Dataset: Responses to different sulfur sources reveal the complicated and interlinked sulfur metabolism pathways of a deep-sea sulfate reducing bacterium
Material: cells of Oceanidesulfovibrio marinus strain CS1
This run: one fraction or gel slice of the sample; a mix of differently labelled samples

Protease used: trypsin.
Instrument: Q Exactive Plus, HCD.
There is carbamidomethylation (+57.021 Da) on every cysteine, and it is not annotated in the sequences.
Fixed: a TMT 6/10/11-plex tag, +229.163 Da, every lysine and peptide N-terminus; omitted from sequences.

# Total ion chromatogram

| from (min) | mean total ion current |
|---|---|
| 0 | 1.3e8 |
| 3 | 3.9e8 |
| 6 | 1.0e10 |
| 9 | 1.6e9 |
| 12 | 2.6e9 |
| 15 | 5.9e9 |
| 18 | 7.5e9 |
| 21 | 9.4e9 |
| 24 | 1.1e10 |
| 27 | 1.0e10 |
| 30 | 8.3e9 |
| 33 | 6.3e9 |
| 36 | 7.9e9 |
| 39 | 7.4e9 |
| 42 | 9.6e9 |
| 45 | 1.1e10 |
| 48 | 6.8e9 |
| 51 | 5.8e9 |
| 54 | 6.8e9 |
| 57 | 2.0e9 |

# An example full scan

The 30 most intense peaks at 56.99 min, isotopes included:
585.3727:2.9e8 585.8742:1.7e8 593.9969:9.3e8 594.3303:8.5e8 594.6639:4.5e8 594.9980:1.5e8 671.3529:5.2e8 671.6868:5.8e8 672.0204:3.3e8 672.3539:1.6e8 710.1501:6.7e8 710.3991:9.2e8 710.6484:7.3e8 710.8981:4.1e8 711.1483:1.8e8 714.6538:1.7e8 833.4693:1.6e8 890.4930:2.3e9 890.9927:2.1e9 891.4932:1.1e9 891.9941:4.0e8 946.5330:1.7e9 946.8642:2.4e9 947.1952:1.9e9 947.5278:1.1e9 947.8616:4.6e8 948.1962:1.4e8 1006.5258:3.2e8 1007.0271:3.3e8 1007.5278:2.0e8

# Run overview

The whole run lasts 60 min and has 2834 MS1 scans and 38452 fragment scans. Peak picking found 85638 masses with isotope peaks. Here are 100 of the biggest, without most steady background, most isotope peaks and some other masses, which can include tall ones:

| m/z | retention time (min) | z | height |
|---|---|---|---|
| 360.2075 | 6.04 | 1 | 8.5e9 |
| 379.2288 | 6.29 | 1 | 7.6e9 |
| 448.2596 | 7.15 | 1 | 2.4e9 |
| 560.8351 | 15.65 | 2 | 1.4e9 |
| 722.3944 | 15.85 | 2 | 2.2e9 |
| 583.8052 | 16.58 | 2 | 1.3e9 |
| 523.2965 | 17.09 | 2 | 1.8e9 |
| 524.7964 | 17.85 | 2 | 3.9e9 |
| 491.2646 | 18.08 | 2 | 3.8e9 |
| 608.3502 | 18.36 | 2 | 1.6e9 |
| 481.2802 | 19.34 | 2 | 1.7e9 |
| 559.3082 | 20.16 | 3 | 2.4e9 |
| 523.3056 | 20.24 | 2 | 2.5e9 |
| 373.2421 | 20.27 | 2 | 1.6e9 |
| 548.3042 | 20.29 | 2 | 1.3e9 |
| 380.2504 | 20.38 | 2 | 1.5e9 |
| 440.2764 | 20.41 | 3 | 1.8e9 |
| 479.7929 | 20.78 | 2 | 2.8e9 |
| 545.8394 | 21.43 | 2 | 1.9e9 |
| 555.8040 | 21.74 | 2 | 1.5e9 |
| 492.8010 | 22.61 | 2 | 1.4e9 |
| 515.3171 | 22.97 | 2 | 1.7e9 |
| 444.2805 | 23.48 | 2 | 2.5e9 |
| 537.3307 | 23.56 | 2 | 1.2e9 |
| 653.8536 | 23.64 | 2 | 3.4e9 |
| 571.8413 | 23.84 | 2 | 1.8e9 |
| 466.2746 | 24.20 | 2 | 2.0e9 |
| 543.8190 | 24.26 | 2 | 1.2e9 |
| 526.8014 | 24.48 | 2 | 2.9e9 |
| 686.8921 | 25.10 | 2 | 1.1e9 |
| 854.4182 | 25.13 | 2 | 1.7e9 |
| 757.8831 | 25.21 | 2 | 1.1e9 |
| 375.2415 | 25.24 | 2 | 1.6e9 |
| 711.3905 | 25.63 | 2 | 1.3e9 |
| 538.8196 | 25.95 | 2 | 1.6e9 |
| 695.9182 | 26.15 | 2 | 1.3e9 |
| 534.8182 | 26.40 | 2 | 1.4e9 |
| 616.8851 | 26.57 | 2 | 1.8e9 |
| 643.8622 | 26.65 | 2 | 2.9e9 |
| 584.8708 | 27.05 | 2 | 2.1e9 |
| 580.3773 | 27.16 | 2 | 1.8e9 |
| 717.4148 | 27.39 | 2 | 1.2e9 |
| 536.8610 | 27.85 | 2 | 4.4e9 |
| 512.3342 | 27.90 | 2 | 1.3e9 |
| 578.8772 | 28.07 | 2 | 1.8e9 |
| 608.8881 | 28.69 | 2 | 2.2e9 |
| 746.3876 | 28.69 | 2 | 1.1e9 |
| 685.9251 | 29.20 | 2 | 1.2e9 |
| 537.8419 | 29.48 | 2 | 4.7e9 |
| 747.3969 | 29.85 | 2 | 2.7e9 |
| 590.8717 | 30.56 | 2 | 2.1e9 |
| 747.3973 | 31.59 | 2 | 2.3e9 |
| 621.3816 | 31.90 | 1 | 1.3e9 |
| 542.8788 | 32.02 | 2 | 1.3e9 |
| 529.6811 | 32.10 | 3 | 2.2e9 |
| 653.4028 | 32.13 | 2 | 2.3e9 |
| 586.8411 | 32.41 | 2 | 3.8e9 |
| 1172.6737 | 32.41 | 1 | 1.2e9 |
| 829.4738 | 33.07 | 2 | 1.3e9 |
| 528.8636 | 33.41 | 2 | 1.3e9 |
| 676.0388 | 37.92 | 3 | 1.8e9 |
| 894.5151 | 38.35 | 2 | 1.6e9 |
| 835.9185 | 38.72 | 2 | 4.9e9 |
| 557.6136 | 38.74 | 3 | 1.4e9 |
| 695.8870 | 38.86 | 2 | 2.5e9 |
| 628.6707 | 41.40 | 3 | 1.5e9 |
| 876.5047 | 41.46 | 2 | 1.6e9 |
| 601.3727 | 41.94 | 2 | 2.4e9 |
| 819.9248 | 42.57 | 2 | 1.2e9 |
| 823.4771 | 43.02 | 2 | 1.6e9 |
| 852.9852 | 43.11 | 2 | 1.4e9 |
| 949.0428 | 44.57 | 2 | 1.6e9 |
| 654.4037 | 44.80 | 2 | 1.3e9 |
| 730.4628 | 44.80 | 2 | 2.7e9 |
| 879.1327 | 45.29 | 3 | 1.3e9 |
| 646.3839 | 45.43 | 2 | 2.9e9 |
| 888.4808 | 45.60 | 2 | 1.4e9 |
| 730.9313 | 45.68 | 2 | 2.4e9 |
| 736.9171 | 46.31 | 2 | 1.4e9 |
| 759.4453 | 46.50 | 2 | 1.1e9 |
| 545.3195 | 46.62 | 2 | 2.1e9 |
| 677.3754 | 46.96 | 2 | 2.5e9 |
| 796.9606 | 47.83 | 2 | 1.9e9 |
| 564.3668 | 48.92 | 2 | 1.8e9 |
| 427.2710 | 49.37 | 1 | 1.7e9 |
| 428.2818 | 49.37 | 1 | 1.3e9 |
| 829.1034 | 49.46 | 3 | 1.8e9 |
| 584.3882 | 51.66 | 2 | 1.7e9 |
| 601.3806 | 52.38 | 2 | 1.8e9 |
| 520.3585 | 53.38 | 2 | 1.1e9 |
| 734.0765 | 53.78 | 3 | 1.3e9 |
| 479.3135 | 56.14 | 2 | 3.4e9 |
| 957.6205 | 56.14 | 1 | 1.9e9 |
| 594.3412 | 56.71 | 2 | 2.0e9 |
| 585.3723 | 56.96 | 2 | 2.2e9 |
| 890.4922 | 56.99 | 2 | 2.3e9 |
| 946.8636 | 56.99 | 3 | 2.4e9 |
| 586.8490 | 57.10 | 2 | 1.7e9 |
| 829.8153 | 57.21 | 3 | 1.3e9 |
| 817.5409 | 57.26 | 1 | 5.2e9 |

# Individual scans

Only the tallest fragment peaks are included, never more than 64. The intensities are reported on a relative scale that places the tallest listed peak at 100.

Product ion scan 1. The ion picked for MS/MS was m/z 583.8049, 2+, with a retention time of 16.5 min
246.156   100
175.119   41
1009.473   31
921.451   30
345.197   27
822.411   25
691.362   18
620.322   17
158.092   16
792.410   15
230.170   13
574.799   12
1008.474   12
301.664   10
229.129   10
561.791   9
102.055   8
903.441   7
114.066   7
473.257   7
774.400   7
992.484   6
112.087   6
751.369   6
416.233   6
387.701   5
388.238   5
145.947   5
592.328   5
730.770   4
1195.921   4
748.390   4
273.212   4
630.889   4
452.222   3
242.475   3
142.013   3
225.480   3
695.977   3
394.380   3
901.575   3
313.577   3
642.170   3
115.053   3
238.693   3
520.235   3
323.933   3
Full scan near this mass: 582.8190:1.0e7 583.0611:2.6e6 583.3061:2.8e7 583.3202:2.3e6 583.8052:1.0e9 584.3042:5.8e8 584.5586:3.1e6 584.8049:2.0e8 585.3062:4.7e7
Match: DAGFATEAR - 0.99
Fragment ions:
  102.055 Imm-E
  112.087 Imm-R-NH3
  158.092 y_1-NH3
  175.119 y_1
  229.129 y_2-NH3
  230.170 intact tag
  246.156 y_2
  345.197 b_1
  388.238 a_2
  416.233 b_2
  473.257 b_3
  574.799 p-H2O^2
  592.328 a_4
  620.322 b_4
  691.362 b_5
  751.369 y_7
  774.400 b_6-H2O
  792.410 b_6
  822.411 y_8
  903.441 b_7-H2O
  921.451 b_7
  992.484 b_8

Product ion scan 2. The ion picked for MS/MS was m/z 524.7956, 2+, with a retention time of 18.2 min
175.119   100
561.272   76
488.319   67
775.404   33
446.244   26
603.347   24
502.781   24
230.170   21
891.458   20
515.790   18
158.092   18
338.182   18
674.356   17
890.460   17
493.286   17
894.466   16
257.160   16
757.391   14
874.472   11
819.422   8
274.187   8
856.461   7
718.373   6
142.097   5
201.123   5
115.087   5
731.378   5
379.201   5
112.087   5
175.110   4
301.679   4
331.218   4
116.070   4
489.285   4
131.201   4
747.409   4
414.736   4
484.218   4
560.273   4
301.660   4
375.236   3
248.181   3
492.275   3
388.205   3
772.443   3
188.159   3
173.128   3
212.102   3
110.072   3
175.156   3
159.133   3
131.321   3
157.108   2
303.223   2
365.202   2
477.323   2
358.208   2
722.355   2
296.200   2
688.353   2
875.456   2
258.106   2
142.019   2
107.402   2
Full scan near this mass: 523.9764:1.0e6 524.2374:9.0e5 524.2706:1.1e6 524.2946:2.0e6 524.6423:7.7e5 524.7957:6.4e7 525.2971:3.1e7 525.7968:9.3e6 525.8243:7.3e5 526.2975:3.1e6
Match: TDDLTVR - 0.99
Fragment ions:
  112.087 Imm-R-NH3
  157.108 y_1-H2O
  158.092 y_1-NH3
  173.128 int. TV-CO
  175.119 y_1
  201.123 int. TV
  230.170 intact tag
  257.160 y_2-NH3
  274.187 y_2
  303.223 a_1
  331.218 b_1
  358.208 y_3-NH3
  375.236 y_3
  446.244 b_2
  488.319 y_4
  515.790 p-H2O^2
  561.272 b_3
  603.347 y_5
  674.356 b_4
  718.373 y_6
  747.409 a_5
  757.391 b_5-H2O
  775.404 b_5
  856.461 b_6-H2O
  874.472 b_6

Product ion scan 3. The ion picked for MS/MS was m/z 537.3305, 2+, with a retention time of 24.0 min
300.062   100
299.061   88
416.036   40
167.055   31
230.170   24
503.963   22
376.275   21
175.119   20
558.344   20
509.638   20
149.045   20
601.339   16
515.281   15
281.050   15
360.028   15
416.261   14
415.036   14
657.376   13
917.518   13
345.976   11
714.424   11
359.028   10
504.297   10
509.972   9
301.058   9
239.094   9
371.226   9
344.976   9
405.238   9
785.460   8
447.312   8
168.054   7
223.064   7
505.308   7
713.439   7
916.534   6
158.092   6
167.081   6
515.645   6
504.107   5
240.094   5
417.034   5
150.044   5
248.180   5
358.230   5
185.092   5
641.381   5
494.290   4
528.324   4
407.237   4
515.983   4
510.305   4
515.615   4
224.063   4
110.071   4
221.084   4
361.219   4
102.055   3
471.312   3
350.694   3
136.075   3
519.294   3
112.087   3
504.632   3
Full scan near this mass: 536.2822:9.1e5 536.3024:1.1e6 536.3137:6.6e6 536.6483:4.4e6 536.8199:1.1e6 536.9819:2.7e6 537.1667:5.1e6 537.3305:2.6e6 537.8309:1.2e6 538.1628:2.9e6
Match: QIIEVSR - 0.85
Fragment ions:
  102.055 Imm-E
  112.087 Imm-R-NH3
  158.092 y_1-NH3
  175.119 y_1
  230.170 intact tag
  358.230 b_1
  361.219 y_3
  471.312 b_2
  528.324 p-H2O^2
  713.439 b_4

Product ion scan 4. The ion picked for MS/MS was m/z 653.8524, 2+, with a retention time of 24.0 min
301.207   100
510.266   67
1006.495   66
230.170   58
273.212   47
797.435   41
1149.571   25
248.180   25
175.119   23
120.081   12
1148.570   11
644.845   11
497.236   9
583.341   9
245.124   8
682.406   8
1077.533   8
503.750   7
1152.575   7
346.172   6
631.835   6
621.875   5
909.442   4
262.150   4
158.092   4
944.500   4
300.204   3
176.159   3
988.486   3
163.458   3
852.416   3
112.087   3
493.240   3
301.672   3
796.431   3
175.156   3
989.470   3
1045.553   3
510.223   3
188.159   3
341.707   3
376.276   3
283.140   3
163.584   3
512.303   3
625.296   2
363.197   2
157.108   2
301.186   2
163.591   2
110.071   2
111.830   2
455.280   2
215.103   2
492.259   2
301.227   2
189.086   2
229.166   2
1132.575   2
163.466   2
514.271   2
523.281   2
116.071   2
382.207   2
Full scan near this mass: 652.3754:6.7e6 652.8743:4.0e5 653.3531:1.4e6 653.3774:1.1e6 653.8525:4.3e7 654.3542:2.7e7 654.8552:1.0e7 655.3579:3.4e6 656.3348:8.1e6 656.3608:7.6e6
Match: APGGAVDFTSR - 0.99
Fragment ions:
  112.087 Imm-R-NH3
  120.081 Imm-F
  157.108 y_1-H2O
  158.092 y_1-NH3
  175.119 y_1
  189.086 int. TS
  215.103 int. VD
  230.170 intact tag
  245.124 y_2-NH3
  262.150 y_2
  273.212 a_1
  283.140 int. PGGA
  301.207 b_1
  346.172 y_3-NH3
  363.197 y_3
  382.207 int. PGGAV
  455.280 b_3
  492.259 y_4-H2O
  493.240 y_4-NH3
  497.236 int. PGGAVD
  503.750 y_10^2
  510.266 y_4
  512.303 b_4
  583.341 b_5
  625.296 y_5
  644.845 p-H2O^2
  682.406 b_6
  797.435 b_7
  852.416 y_8
  909.442 y_9
  944.500 b_8
  988.486 y_10-H2O
  989.470 y_10-NH3
  1006.495 y_10
  1045.553 b_9
  1132.575 b_10

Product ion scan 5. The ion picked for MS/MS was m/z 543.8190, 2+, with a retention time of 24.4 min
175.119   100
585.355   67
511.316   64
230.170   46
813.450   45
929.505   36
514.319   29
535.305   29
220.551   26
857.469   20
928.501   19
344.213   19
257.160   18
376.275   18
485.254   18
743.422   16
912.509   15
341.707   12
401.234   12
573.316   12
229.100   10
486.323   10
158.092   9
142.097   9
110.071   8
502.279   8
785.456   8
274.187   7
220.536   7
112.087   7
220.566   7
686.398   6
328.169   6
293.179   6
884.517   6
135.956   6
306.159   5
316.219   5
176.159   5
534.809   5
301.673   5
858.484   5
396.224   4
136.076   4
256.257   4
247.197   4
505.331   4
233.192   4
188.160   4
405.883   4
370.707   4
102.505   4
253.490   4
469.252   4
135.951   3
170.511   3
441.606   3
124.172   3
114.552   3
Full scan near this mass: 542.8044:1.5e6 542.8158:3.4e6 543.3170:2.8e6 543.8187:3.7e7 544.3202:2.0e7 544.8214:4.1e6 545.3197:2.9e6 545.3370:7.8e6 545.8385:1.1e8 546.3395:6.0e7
Match: NGIAPMVR - 0.99
Fragment ions:
  112.087 Imm-R-NH3
  158.092 y_1-NH3
  175.119 y_1
  229.100 int. PM
  230.170 intact tag
  257.160 y_2-NH3
  274.187 y_2
  316.219 a_1
  328.169 int. PMV
  344.213 b_1
  401.234 b_2
  485.254 y_4-NH3
  486.323 a_3
  502.279 y_4
  514.319 b_3
  534.809 p-H2O^2
  535.305 p-NH3^2
  573.316 y_5
  585.355 b_4
  686.398 y_6
  743.422 y_7
  785.456 a_6
  813.450 b_6
  884.517 a_7
  912.509 b_7

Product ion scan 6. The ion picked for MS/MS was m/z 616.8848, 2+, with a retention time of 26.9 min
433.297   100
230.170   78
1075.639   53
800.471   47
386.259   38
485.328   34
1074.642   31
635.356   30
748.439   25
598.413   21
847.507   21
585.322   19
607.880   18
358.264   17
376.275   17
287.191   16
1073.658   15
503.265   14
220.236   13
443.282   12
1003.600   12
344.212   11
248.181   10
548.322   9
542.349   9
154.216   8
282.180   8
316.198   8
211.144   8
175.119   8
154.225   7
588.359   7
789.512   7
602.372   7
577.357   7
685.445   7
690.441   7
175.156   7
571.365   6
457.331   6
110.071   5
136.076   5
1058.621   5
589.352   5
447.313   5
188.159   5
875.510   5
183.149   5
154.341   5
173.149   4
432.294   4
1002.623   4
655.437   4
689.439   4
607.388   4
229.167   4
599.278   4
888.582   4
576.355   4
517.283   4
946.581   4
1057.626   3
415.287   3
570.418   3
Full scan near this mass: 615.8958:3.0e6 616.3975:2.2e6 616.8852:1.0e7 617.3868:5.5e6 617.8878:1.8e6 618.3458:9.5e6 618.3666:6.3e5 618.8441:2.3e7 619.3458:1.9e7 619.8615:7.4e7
Match: GVVLSDGK - 0.99
Fragment ions:
  230.170 intact tag
  287.191 b_1
  358.264 a_2
  376.275 y_1
  386.259 b_2
  415.287 y_2-H2O
  433.297 y_2
  457.331 a_3
  485.328 b_3
  548.322 y_3
  570.418 a_4
  598.413 b_4
  607.880 p-H2O^2
  635.356 y_4
  685.445 b_5
  748.439 y_5
  800.471 b_6
  847.507 y_6
  946.581 y_7

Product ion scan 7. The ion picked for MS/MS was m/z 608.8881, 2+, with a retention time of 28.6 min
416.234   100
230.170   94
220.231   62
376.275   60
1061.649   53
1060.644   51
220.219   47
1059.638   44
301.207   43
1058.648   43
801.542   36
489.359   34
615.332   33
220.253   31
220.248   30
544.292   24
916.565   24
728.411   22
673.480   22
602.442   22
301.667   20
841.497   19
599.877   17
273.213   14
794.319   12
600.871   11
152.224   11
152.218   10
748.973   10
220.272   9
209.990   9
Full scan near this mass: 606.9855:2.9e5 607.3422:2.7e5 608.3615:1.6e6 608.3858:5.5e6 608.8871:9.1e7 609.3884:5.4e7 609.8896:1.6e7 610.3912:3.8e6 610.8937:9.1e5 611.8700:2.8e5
Match: ADQALLK - 0.99
Fragment ions:
  230.170 intact tag
  273.213 a_1
  301.207 b_1
  376.275 y_1
  416.234 b_2
  489.359 y_2
  544.292 b_3
  599.877 p-H2O^2
  602.442 y_3
  615.332 b_4
  673.480 y_4
  728.411 b_5
  801.542 y_5
  841.497 b_6
  916.565 y_6

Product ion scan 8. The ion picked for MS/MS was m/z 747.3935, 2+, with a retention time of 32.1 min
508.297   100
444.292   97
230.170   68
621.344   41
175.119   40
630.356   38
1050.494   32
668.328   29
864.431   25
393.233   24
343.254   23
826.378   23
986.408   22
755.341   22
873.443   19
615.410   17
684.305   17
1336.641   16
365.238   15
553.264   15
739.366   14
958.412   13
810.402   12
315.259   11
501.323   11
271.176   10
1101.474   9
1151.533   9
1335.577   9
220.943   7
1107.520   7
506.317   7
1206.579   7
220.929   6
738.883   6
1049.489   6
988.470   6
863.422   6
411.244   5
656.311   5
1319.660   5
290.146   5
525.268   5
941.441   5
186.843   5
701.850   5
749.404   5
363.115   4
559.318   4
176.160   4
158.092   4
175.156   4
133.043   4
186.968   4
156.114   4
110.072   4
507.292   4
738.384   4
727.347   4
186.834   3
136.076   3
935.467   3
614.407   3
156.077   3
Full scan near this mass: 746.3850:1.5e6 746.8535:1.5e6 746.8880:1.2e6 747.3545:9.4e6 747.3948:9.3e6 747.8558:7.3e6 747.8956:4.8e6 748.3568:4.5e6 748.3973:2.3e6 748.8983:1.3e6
Match: LYDQDAN(+0.98)GVLR - 0.99
Fragment ions:
  136.076 Imm-Y
  158.092 y_1-NH3
  175.119 y_1
  230.170 intact tag
  271.176 y_2-NH3
  315.259 a_1
  343.254 b_1
  444.292 y_4
  506.317 b_2
  559.318 y_5
  621.344 b_3
  630.356 y_6
  738.384 p-H2O^2
  738.883 p-NH3^2
  749.404 b_4
  864.431 b_5
  873.443 y_8
  935.467 b_6
  988.470 y_9
  1050.494 b_7
  1107.520 b_8
  1151.533 y_10
  1206.579 b_9
  1319.660 b_10

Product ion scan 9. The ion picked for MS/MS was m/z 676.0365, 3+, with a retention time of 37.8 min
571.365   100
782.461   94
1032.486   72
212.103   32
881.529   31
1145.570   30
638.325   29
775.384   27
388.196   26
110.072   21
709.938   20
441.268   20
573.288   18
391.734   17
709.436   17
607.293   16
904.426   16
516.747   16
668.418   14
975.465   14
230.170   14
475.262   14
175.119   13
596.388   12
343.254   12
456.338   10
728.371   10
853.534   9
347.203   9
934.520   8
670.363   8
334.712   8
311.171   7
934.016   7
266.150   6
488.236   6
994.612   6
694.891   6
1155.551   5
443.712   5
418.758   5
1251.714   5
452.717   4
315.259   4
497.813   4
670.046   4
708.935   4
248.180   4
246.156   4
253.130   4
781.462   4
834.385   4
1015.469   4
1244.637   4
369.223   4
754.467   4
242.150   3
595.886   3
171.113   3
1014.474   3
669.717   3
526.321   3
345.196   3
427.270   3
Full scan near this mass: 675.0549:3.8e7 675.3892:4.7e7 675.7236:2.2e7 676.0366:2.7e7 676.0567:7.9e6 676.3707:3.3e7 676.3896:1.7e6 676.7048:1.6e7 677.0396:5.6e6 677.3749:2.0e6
Match: ILDPNVLGAEHYQTAR - 0.99
Fragment ions:
  110.072 Imm-H
  171.113 int. LG
  175.119 y_1
  212.103 int. PN
  230.170 intact tag
  242.150 int. LGA
  246.156 y_2
  311.171 int. PNV
  315.259 a_1
  343.254 b_1
  347.203 y_3
  388.196 y_6^2
  443.712 y_7-H2O^2
  452.717 y_7^2
  456.338 b_2
  475.262 y_4
  488.236 y_8^2
  516.747 y_9^2
  571.365 b_3
  573.288 y_10^2
  638.325 y_5
  668.418 b_4
  670.363 p-NH3^3
  694.891 b_11^2
  728.371 y_13^2
  754.467 a_5
  775.384 y_6
  782.461 b_5
  853.534 a_6
  881.529 b_6
  904.426 y_7
  975.465 y_8
  994.612 b_7
  1014.474 y_9-H2O
  1015.469 y_9-H2O iso1
  1032.486 y_9
  1145.570 y_10
  1244.637 y_11
  1251.714 b_10

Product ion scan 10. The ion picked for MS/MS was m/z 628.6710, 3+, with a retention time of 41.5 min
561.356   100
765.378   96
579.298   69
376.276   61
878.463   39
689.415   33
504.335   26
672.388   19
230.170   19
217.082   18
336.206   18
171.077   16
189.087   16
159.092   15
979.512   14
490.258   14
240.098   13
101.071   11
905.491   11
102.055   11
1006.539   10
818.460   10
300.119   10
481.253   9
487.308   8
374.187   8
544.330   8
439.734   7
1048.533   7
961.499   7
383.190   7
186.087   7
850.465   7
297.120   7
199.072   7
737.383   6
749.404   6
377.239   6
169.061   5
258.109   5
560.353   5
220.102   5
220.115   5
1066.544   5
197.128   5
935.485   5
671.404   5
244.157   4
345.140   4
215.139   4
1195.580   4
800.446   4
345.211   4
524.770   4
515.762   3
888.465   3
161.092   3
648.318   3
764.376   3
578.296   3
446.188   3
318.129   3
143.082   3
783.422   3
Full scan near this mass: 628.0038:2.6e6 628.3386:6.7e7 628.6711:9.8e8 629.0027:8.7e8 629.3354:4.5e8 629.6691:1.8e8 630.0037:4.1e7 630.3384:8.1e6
Match: FSDWITSEQGQK - 0.99
Fragment ions:
  101.071 Imm-Q
  102.055 Imm-E
  159.092 Imm-W
  161.092 int. TS-CO
  171.077 int. TS-H2O
  186.087 int. QG
  189.087 int. TS
  197.128 int. IT-H2O
  199.072 int. SE-H2O
  215.139 int. IT
  217.082 int. SE
  230.170 intact tag
  240.098 int. EQ-H2O
  244.157 y_2-NH3^2
  258.109 int. EQ
  300.119 int. TSE-H2O
  318.129 int. TSE
  345.140 int. SEQ
  345.211 y_4^2
  376.276 y_1
  377.239 b_1
  446.188 int. TSEQ
  487.308 y_2-NH3
  504.335 y_2
  544.330 y_3-NH3
  561.356 y_3
  579.298 b_3
  671.404 y_4-H2O
  672.388 y_4-NH3
  689.415 y_4
  737.383 a_4
  765.378 b_4
  800.446 y_5-H2O
  818.460 y_5
  850.465 a_5
  878.463 b_5
  888.465 y_6-NH3
  905.491 y_6
  961.499 b_6-H2O
  979.512 b_6
  1006.539 y_7
  1048.533 b_7-H2O
  1066.544 b_7
  1195.580 b_8

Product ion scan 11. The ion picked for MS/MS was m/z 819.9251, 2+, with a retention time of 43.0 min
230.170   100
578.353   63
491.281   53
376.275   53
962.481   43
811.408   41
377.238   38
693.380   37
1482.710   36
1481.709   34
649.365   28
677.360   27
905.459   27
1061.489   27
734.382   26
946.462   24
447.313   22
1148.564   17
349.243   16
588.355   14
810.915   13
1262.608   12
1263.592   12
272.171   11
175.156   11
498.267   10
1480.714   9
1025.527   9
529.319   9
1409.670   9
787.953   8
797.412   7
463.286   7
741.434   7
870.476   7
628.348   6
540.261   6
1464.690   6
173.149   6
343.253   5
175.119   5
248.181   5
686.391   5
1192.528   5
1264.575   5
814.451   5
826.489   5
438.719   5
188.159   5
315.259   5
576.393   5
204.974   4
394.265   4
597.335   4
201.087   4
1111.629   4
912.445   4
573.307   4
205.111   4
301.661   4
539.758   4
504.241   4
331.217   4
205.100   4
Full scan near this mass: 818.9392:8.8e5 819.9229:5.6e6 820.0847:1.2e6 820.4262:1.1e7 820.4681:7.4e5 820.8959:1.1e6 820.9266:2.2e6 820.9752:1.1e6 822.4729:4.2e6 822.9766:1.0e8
Match: FNWGPDDMAK - 0.99
Fragment ions:
  230.170 intact tag
  349.243 a_1
  376.275 y_1
  377.238 b_1
  447.313 y_2
  463.286 a_2
  491.281 b_2
  578.353 y_3
  649.365 a_3
  677.360 b_3
  693.380 y_4
  734.382 b_4
  810.915 p-H2O^2
  811.408 p-NH3^2
  905.459 y_6
  946.462 b_6
  962.481 y_7
  1061.489 b_7
  1148.564 y_8
  1192.528 b_8
  1262.608 y_9

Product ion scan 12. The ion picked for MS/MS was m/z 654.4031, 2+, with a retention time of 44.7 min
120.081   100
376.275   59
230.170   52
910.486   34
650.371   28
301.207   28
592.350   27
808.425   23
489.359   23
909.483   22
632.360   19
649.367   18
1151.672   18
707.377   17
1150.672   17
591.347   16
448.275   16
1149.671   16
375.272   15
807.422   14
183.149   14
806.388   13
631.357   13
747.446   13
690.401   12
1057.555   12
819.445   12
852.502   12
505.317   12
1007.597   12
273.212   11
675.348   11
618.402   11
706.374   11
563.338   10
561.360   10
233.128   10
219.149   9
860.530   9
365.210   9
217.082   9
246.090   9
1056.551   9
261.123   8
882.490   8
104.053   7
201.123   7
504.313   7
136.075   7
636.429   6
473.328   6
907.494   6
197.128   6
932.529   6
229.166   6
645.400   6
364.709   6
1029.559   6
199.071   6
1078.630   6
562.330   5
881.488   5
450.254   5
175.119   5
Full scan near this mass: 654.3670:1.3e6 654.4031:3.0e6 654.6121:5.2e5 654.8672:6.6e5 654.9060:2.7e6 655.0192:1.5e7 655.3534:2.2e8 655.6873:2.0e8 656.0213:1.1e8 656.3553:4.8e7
Match: AFLEELK - 0.99
Fragment ions:
  120.081 Imm-F
  230.170 intact tag
  273.212 a_1
  301.207 b_1
  376.275 y_1
  448.275 b_2
  489.359 y_2
  561.360 b_3
  618.402 y_3
  645.400 p-H2O^2
  690.401 b_4
  747.446 y_4
  819.445 b_5
  860.530 y_5
  932.529 b_6
  1007.597 y_6
Probable second peptide in the scan: GYLSPYFVTDSEK (3+), giving b_2 450.254, y_2 505.317, b_3 563.338, y_3 592.350, b_4 650.371, y_4 707.377, y_5 808.425, y_6 907.494, b_6 910.486, b_7 1057.555

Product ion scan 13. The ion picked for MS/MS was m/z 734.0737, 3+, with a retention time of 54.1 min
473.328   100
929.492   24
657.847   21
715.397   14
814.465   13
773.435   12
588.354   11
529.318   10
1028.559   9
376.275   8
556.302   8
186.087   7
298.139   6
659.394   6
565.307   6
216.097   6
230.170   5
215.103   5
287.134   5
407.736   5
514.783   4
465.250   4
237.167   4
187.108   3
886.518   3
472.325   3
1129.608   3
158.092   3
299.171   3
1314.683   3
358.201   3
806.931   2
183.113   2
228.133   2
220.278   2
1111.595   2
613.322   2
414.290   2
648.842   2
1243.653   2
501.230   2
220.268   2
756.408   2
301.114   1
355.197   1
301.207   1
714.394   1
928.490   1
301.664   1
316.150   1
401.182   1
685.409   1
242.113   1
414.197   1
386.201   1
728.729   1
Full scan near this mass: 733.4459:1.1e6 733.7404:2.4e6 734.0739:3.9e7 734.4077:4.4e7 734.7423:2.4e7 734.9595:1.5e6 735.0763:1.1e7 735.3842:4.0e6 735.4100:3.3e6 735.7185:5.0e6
Match: ALDWVDVTNALNADPK - 0.99
Fragment ions:
  158.092 int. NA-CO
  186.087 int. NA
  187.108 int. VD-CO
  215.103 int. VD
  216.097 int. TN
  228.133 int. LN
  230.170 intact tag
  237.167 y_2^2
  287.134 int. TNA
  298.139 int. DVT-H2O
  299.171 int. NAL
  301.114 int. NAD
  301.207 b_1
  316.150 int. DVT
  376.275 y_1
  386.201 int. VTNA
  401.182 int. DWV
  414.197 int. LNAD
  414.290 b_2
  473.328 y_2
  529.318 b_3
  588.354 y_3
  659.394 y_4
  715.397 b_4
  756.408 y_5-NH3
  773.435 y_5
  814.465 b_5
  886.518 y_6
  929.492 b_6
  1028.559 b_7
  1111.595 b_8-H2O
  1129.608 b_8
  1243.653 b_9
  1314.683 b_10

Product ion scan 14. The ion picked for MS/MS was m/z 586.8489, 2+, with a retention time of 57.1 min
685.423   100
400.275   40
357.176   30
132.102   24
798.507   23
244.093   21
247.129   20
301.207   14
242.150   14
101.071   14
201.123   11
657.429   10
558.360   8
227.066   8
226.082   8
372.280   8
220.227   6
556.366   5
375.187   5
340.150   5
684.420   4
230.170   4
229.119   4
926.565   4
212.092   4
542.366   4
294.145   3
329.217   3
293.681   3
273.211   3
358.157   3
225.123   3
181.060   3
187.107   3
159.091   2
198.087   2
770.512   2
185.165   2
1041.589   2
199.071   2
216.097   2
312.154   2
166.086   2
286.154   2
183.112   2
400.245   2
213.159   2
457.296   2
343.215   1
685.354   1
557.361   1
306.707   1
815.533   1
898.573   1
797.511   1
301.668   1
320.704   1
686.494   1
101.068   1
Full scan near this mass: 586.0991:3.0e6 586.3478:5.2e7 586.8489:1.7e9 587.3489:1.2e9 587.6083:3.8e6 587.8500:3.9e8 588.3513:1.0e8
Match: AVWVIQDL - 0.99
Fragment ions:
  101.071 Imm-Q
  132.102 y_1
  159.091 Imm-W
  185.165 int. VI-CO
  213.159 int. VI
  216.097 int. QD-CO
  229.119 y_2-H2O
  230.170 intact tag
  242.150 int. IQ
  244.093 int. QD
  247.129 y_2
  273.211 a_1
  286.154 int. VW
  301.207 b_1
  357.176 y_3-H2O
  358.157 y_3-NH3
  372.280 a_2
  375.187 y_3
  400.275 b_2
  558.360 a_3
  657.429 a_4
  685.423 b_4
  770.512 a_5
  798.507 b_5
  898.573 a_6
  926.565 b_6
  1041.589 b_7

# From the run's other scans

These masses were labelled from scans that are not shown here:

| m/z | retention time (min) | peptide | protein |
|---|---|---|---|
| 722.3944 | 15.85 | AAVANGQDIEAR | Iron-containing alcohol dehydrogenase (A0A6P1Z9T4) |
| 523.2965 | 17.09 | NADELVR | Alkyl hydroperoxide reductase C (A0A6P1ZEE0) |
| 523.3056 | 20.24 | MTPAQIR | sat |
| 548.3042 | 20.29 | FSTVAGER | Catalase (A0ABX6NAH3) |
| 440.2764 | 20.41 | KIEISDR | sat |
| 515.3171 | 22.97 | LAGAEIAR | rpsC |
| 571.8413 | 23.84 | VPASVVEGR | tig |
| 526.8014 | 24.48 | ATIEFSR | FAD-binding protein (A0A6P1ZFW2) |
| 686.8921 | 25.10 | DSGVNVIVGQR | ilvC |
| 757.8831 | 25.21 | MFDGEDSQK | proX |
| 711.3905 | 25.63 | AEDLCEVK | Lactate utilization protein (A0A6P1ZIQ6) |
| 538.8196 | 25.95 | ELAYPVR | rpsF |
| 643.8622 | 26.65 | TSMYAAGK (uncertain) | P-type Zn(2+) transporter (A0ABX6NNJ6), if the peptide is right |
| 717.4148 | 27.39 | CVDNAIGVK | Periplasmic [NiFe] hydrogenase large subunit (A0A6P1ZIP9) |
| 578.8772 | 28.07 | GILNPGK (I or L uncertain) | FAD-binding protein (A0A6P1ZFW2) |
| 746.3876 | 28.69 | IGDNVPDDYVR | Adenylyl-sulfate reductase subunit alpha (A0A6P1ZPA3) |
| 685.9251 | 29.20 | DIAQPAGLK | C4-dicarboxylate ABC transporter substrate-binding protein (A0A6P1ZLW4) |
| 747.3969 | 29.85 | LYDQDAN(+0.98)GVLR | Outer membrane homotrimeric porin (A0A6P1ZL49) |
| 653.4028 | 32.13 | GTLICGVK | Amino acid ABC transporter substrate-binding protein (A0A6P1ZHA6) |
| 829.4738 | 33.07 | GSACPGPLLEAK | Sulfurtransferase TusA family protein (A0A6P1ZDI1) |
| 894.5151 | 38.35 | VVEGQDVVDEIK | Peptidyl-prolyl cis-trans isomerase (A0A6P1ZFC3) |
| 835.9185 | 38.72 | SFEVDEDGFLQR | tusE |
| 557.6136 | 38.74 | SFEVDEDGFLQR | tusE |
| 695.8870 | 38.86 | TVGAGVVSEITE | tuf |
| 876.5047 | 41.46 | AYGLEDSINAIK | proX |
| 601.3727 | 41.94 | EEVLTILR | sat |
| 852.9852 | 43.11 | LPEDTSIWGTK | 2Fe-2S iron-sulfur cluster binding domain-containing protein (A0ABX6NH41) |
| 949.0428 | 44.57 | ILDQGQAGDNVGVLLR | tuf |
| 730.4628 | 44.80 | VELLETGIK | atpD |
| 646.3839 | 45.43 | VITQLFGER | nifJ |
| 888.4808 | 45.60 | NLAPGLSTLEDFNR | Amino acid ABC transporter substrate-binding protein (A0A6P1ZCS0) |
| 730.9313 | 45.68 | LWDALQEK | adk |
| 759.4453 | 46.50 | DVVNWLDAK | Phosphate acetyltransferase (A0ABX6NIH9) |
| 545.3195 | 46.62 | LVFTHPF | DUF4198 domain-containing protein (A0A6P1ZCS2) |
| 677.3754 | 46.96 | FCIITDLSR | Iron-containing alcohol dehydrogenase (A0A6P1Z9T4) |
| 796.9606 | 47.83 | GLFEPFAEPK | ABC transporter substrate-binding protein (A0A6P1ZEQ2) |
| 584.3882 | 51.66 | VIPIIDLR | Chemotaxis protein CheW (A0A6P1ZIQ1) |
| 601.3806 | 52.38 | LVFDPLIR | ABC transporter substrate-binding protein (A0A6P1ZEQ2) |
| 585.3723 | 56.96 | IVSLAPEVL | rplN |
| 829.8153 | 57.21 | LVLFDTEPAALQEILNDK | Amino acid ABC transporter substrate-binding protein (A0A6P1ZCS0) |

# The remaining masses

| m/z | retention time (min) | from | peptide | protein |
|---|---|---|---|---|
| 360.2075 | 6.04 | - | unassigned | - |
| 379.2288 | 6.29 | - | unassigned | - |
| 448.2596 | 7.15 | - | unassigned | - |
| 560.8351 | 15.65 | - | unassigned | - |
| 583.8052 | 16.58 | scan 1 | DAGFATEAR | Rhodanese-like domain-containing protein (A0A6P1ZFZ2) |
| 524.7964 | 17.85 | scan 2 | TDDLTVR | ABC transporter substrate-binding protein (A0A6P1ZEQ2) |
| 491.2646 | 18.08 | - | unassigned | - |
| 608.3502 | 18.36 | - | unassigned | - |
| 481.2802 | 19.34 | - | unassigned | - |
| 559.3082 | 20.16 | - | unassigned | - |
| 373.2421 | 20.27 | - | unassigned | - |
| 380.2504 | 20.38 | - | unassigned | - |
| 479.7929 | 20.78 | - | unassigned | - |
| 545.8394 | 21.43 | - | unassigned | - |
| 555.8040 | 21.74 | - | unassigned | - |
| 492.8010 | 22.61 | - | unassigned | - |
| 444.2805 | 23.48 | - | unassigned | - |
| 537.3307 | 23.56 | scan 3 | QIIEVSR | fructose-bisphosphate aldolase (A0ABX6NJE4) |
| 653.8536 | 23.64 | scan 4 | APGGAVDFTSR | Tripartite tricarboxylate transporter substrate binding protein (A0A6P1ZQS4) |
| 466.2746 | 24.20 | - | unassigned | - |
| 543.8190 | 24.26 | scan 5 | NGIAPMVR | tusE |
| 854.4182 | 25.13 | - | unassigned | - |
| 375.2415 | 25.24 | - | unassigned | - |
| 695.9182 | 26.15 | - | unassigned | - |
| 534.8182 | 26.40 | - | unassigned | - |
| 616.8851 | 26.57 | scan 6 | GVVLSDGK | DUF4198 domain-containing protein (A0A6P1ZCS2) |
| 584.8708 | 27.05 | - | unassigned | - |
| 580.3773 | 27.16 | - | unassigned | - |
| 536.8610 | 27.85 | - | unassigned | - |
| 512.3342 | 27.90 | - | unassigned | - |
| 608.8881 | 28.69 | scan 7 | ADQALLK | FAD-binding protein (A0A6P1ZFW2) |
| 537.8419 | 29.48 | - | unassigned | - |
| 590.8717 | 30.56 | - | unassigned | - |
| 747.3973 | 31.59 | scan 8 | LYDQDAN(+0.98)GVLR | Outer membrane homotrimeric porin (A0A6P1ZL49) |
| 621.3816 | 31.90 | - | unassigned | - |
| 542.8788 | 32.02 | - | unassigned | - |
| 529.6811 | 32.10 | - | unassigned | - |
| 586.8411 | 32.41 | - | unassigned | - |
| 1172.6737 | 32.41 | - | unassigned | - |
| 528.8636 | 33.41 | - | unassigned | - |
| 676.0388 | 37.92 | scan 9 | ILDPNVLGAEHYQTAR | atpD |
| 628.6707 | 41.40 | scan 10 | FSDWITSEQGQK | Tungsten ABC transporter substrate-binding protein (A0A6P1ZKL6) |
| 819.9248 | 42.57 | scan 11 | FNWGPDDMAK | Glycine betaine ABC transporter substrate-binding protein (A0A6P1ZJF1) |
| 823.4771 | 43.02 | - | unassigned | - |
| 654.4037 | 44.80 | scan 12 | AFLEELK | metF |
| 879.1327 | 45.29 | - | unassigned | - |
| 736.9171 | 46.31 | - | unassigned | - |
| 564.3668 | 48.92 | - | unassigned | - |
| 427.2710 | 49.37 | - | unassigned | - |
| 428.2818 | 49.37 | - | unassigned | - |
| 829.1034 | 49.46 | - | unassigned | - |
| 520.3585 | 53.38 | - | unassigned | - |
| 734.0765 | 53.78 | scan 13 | ALDWVDVTNALNADPK | Periplasmic [NiFe] hydrogenase large subunit (A0A6P1ZIP9) |
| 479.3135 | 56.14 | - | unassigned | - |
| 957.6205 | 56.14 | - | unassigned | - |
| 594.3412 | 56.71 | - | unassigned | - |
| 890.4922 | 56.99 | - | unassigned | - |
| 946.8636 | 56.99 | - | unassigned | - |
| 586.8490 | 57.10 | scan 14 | AVWVIQDL | Helix-turn-helix transcriptional regulator (A0A6P1ZLK0) |
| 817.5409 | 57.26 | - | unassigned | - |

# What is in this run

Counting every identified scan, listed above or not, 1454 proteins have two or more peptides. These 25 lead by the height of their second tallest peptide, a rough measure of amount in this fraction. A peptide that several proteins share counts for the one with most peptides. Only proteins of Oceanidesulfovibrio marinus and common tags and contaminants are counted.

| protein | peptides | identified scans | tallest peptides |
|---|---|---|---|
| sulfate adenylyltransferase (sat, A0A6P1ZKR7) | 27 | 106 | 2.5e9 2.4e9 1.8e9 |
| Iron-containing alcohol dehydrogenase (DQK91_21595, A0A6P1Z9T4) | 15 | 90 | 2.5e9 2.2e9 7.6e8 |
| FAD-binding protein (DQK91_10490, A0A6P1ZFW2) | 16 | 47 | 2.9e9 2.2e9 1.8e9 |
| ABC transporter substrate-binding protein (DQK91_19555, A0A6P1ZEQ2) | 13 | 74 | 3.9e9 1.9e9 1.8e9 |
| DUF4198 domain-containing protein (DQK91_18590, A0A6P1ZCS2) | 18 | 101 | 2.1e9 1.8e9 3.5e8 |
| Elongation factor Tu (tuf, A0ABX6NCX7) | 10 | 64 | 2.5e9 1.8e9 1.6e9 |
| ATP synthase subunit beta (atpD, A0A6P1ZNR4) | 13 | 35 | 2.7e9 1.8e9 1.2e8 |
| Amino acid ABC transporter substrate-binding protein (DQK91_17565, A0A6P1ZCS0) | 11 | 46 | 1.4e9 1.3e9 1.4e8 |
| Periplasmic [NiFe] hydrogenase large subunit (DQK91_07035, A0A6P1ZIP9) | 35 | 98 | 1.3e9 1.2e9 1.1e9 |
| Sulfite reductase (tusE, A0A6P1ZFL0) | 6 | 45 | 4.9e9 1.2e9 1.4e8 |
| Glycine betaine/L-proline ABC transporter substrate-binding protein ProX (proX, A0A6P1ZF96) | 13 | 76 | 1.6e9 1.1e9 8.4e8 |
| Tripartite tricarboxylate transporter substrate binding protein (DQK91_02585, A0A6P1ZQS4) | 11 | 55 | 3.4e9 1.0e9 5.8e8 |
| Phosphate acetyltransferase (E8L03_10970, A0ABX6NIH9) | 18 | 39 | 1.1e9 1.0e9 7.9e8 |
| Catalase (E8L03_01040, A0ABX6NAH3) | 13 | 30 | 1.3e9 9.5e8 7.3e8 |
| Pyruvate:ferredoxin oxidoreductase (nifJ, A0ABX6NC80) | 38 | 108 | 2.9e9 9.0e8 4.7e8 |
| Chaperonin GroEL (groL, A0A6P1ZMB9) | 24 | 72 | 8.5e8 8.4e8 6.4e8 |
| OmpA-like domain-containing protein (DQK91_12675, A0A6P1ZG84) | 20 | 99 | 8.3e8 7.9e8 7.5e8 |
| Lactate utilization protein (DQK91_10510, A0A6P1ZIQ6) | 5 | 7 | 1.3e9 7.7e8 1.3e7 |
| C4-dicarboxylate ABC transporter substrate-binding protein (DQK91_02430, A0A6P1ZLW4) | 7 | 16 | 1.2e9 7.3e8 9.3e7 |
| Branched-chain amino acid ABC transporter substrate-binding protein (E8L03_05720, A0ABX6NFS6) | 18 | 41 | 1.0e9 7.1e8 1.6e8 |
| Acyl-CoA dehydrogenase (E8L03_08910, A0ABX6NEM8) | 18 | 49 | 9.1e8 6.8e8 1.3e8 |
| Universal stress protein (DQK91_02470, A0A6P1ZNJ7) | 5 | 16 | 8.7e8 6.8e8 9.5e7 |
| 2Fe-2S iron-sulfur cluster binding domain-containing protein (E8L03_11880, A0ABX6NH41) | 30 | 78 | 1.4e9 6.2e8 5.4e8 |
| Helix-turn-helix transcriptional regulator (DQK91_01655, A0A6P1ZLK0) | 8 | 14 | 1.7e9 6.0e8 1.1e7 |
| Large ribosomal subunit protein uL1 (rplA, A0A6P1ZIH1) | 4 | 23 | 9.6e8 5.6e8 3.4e7 |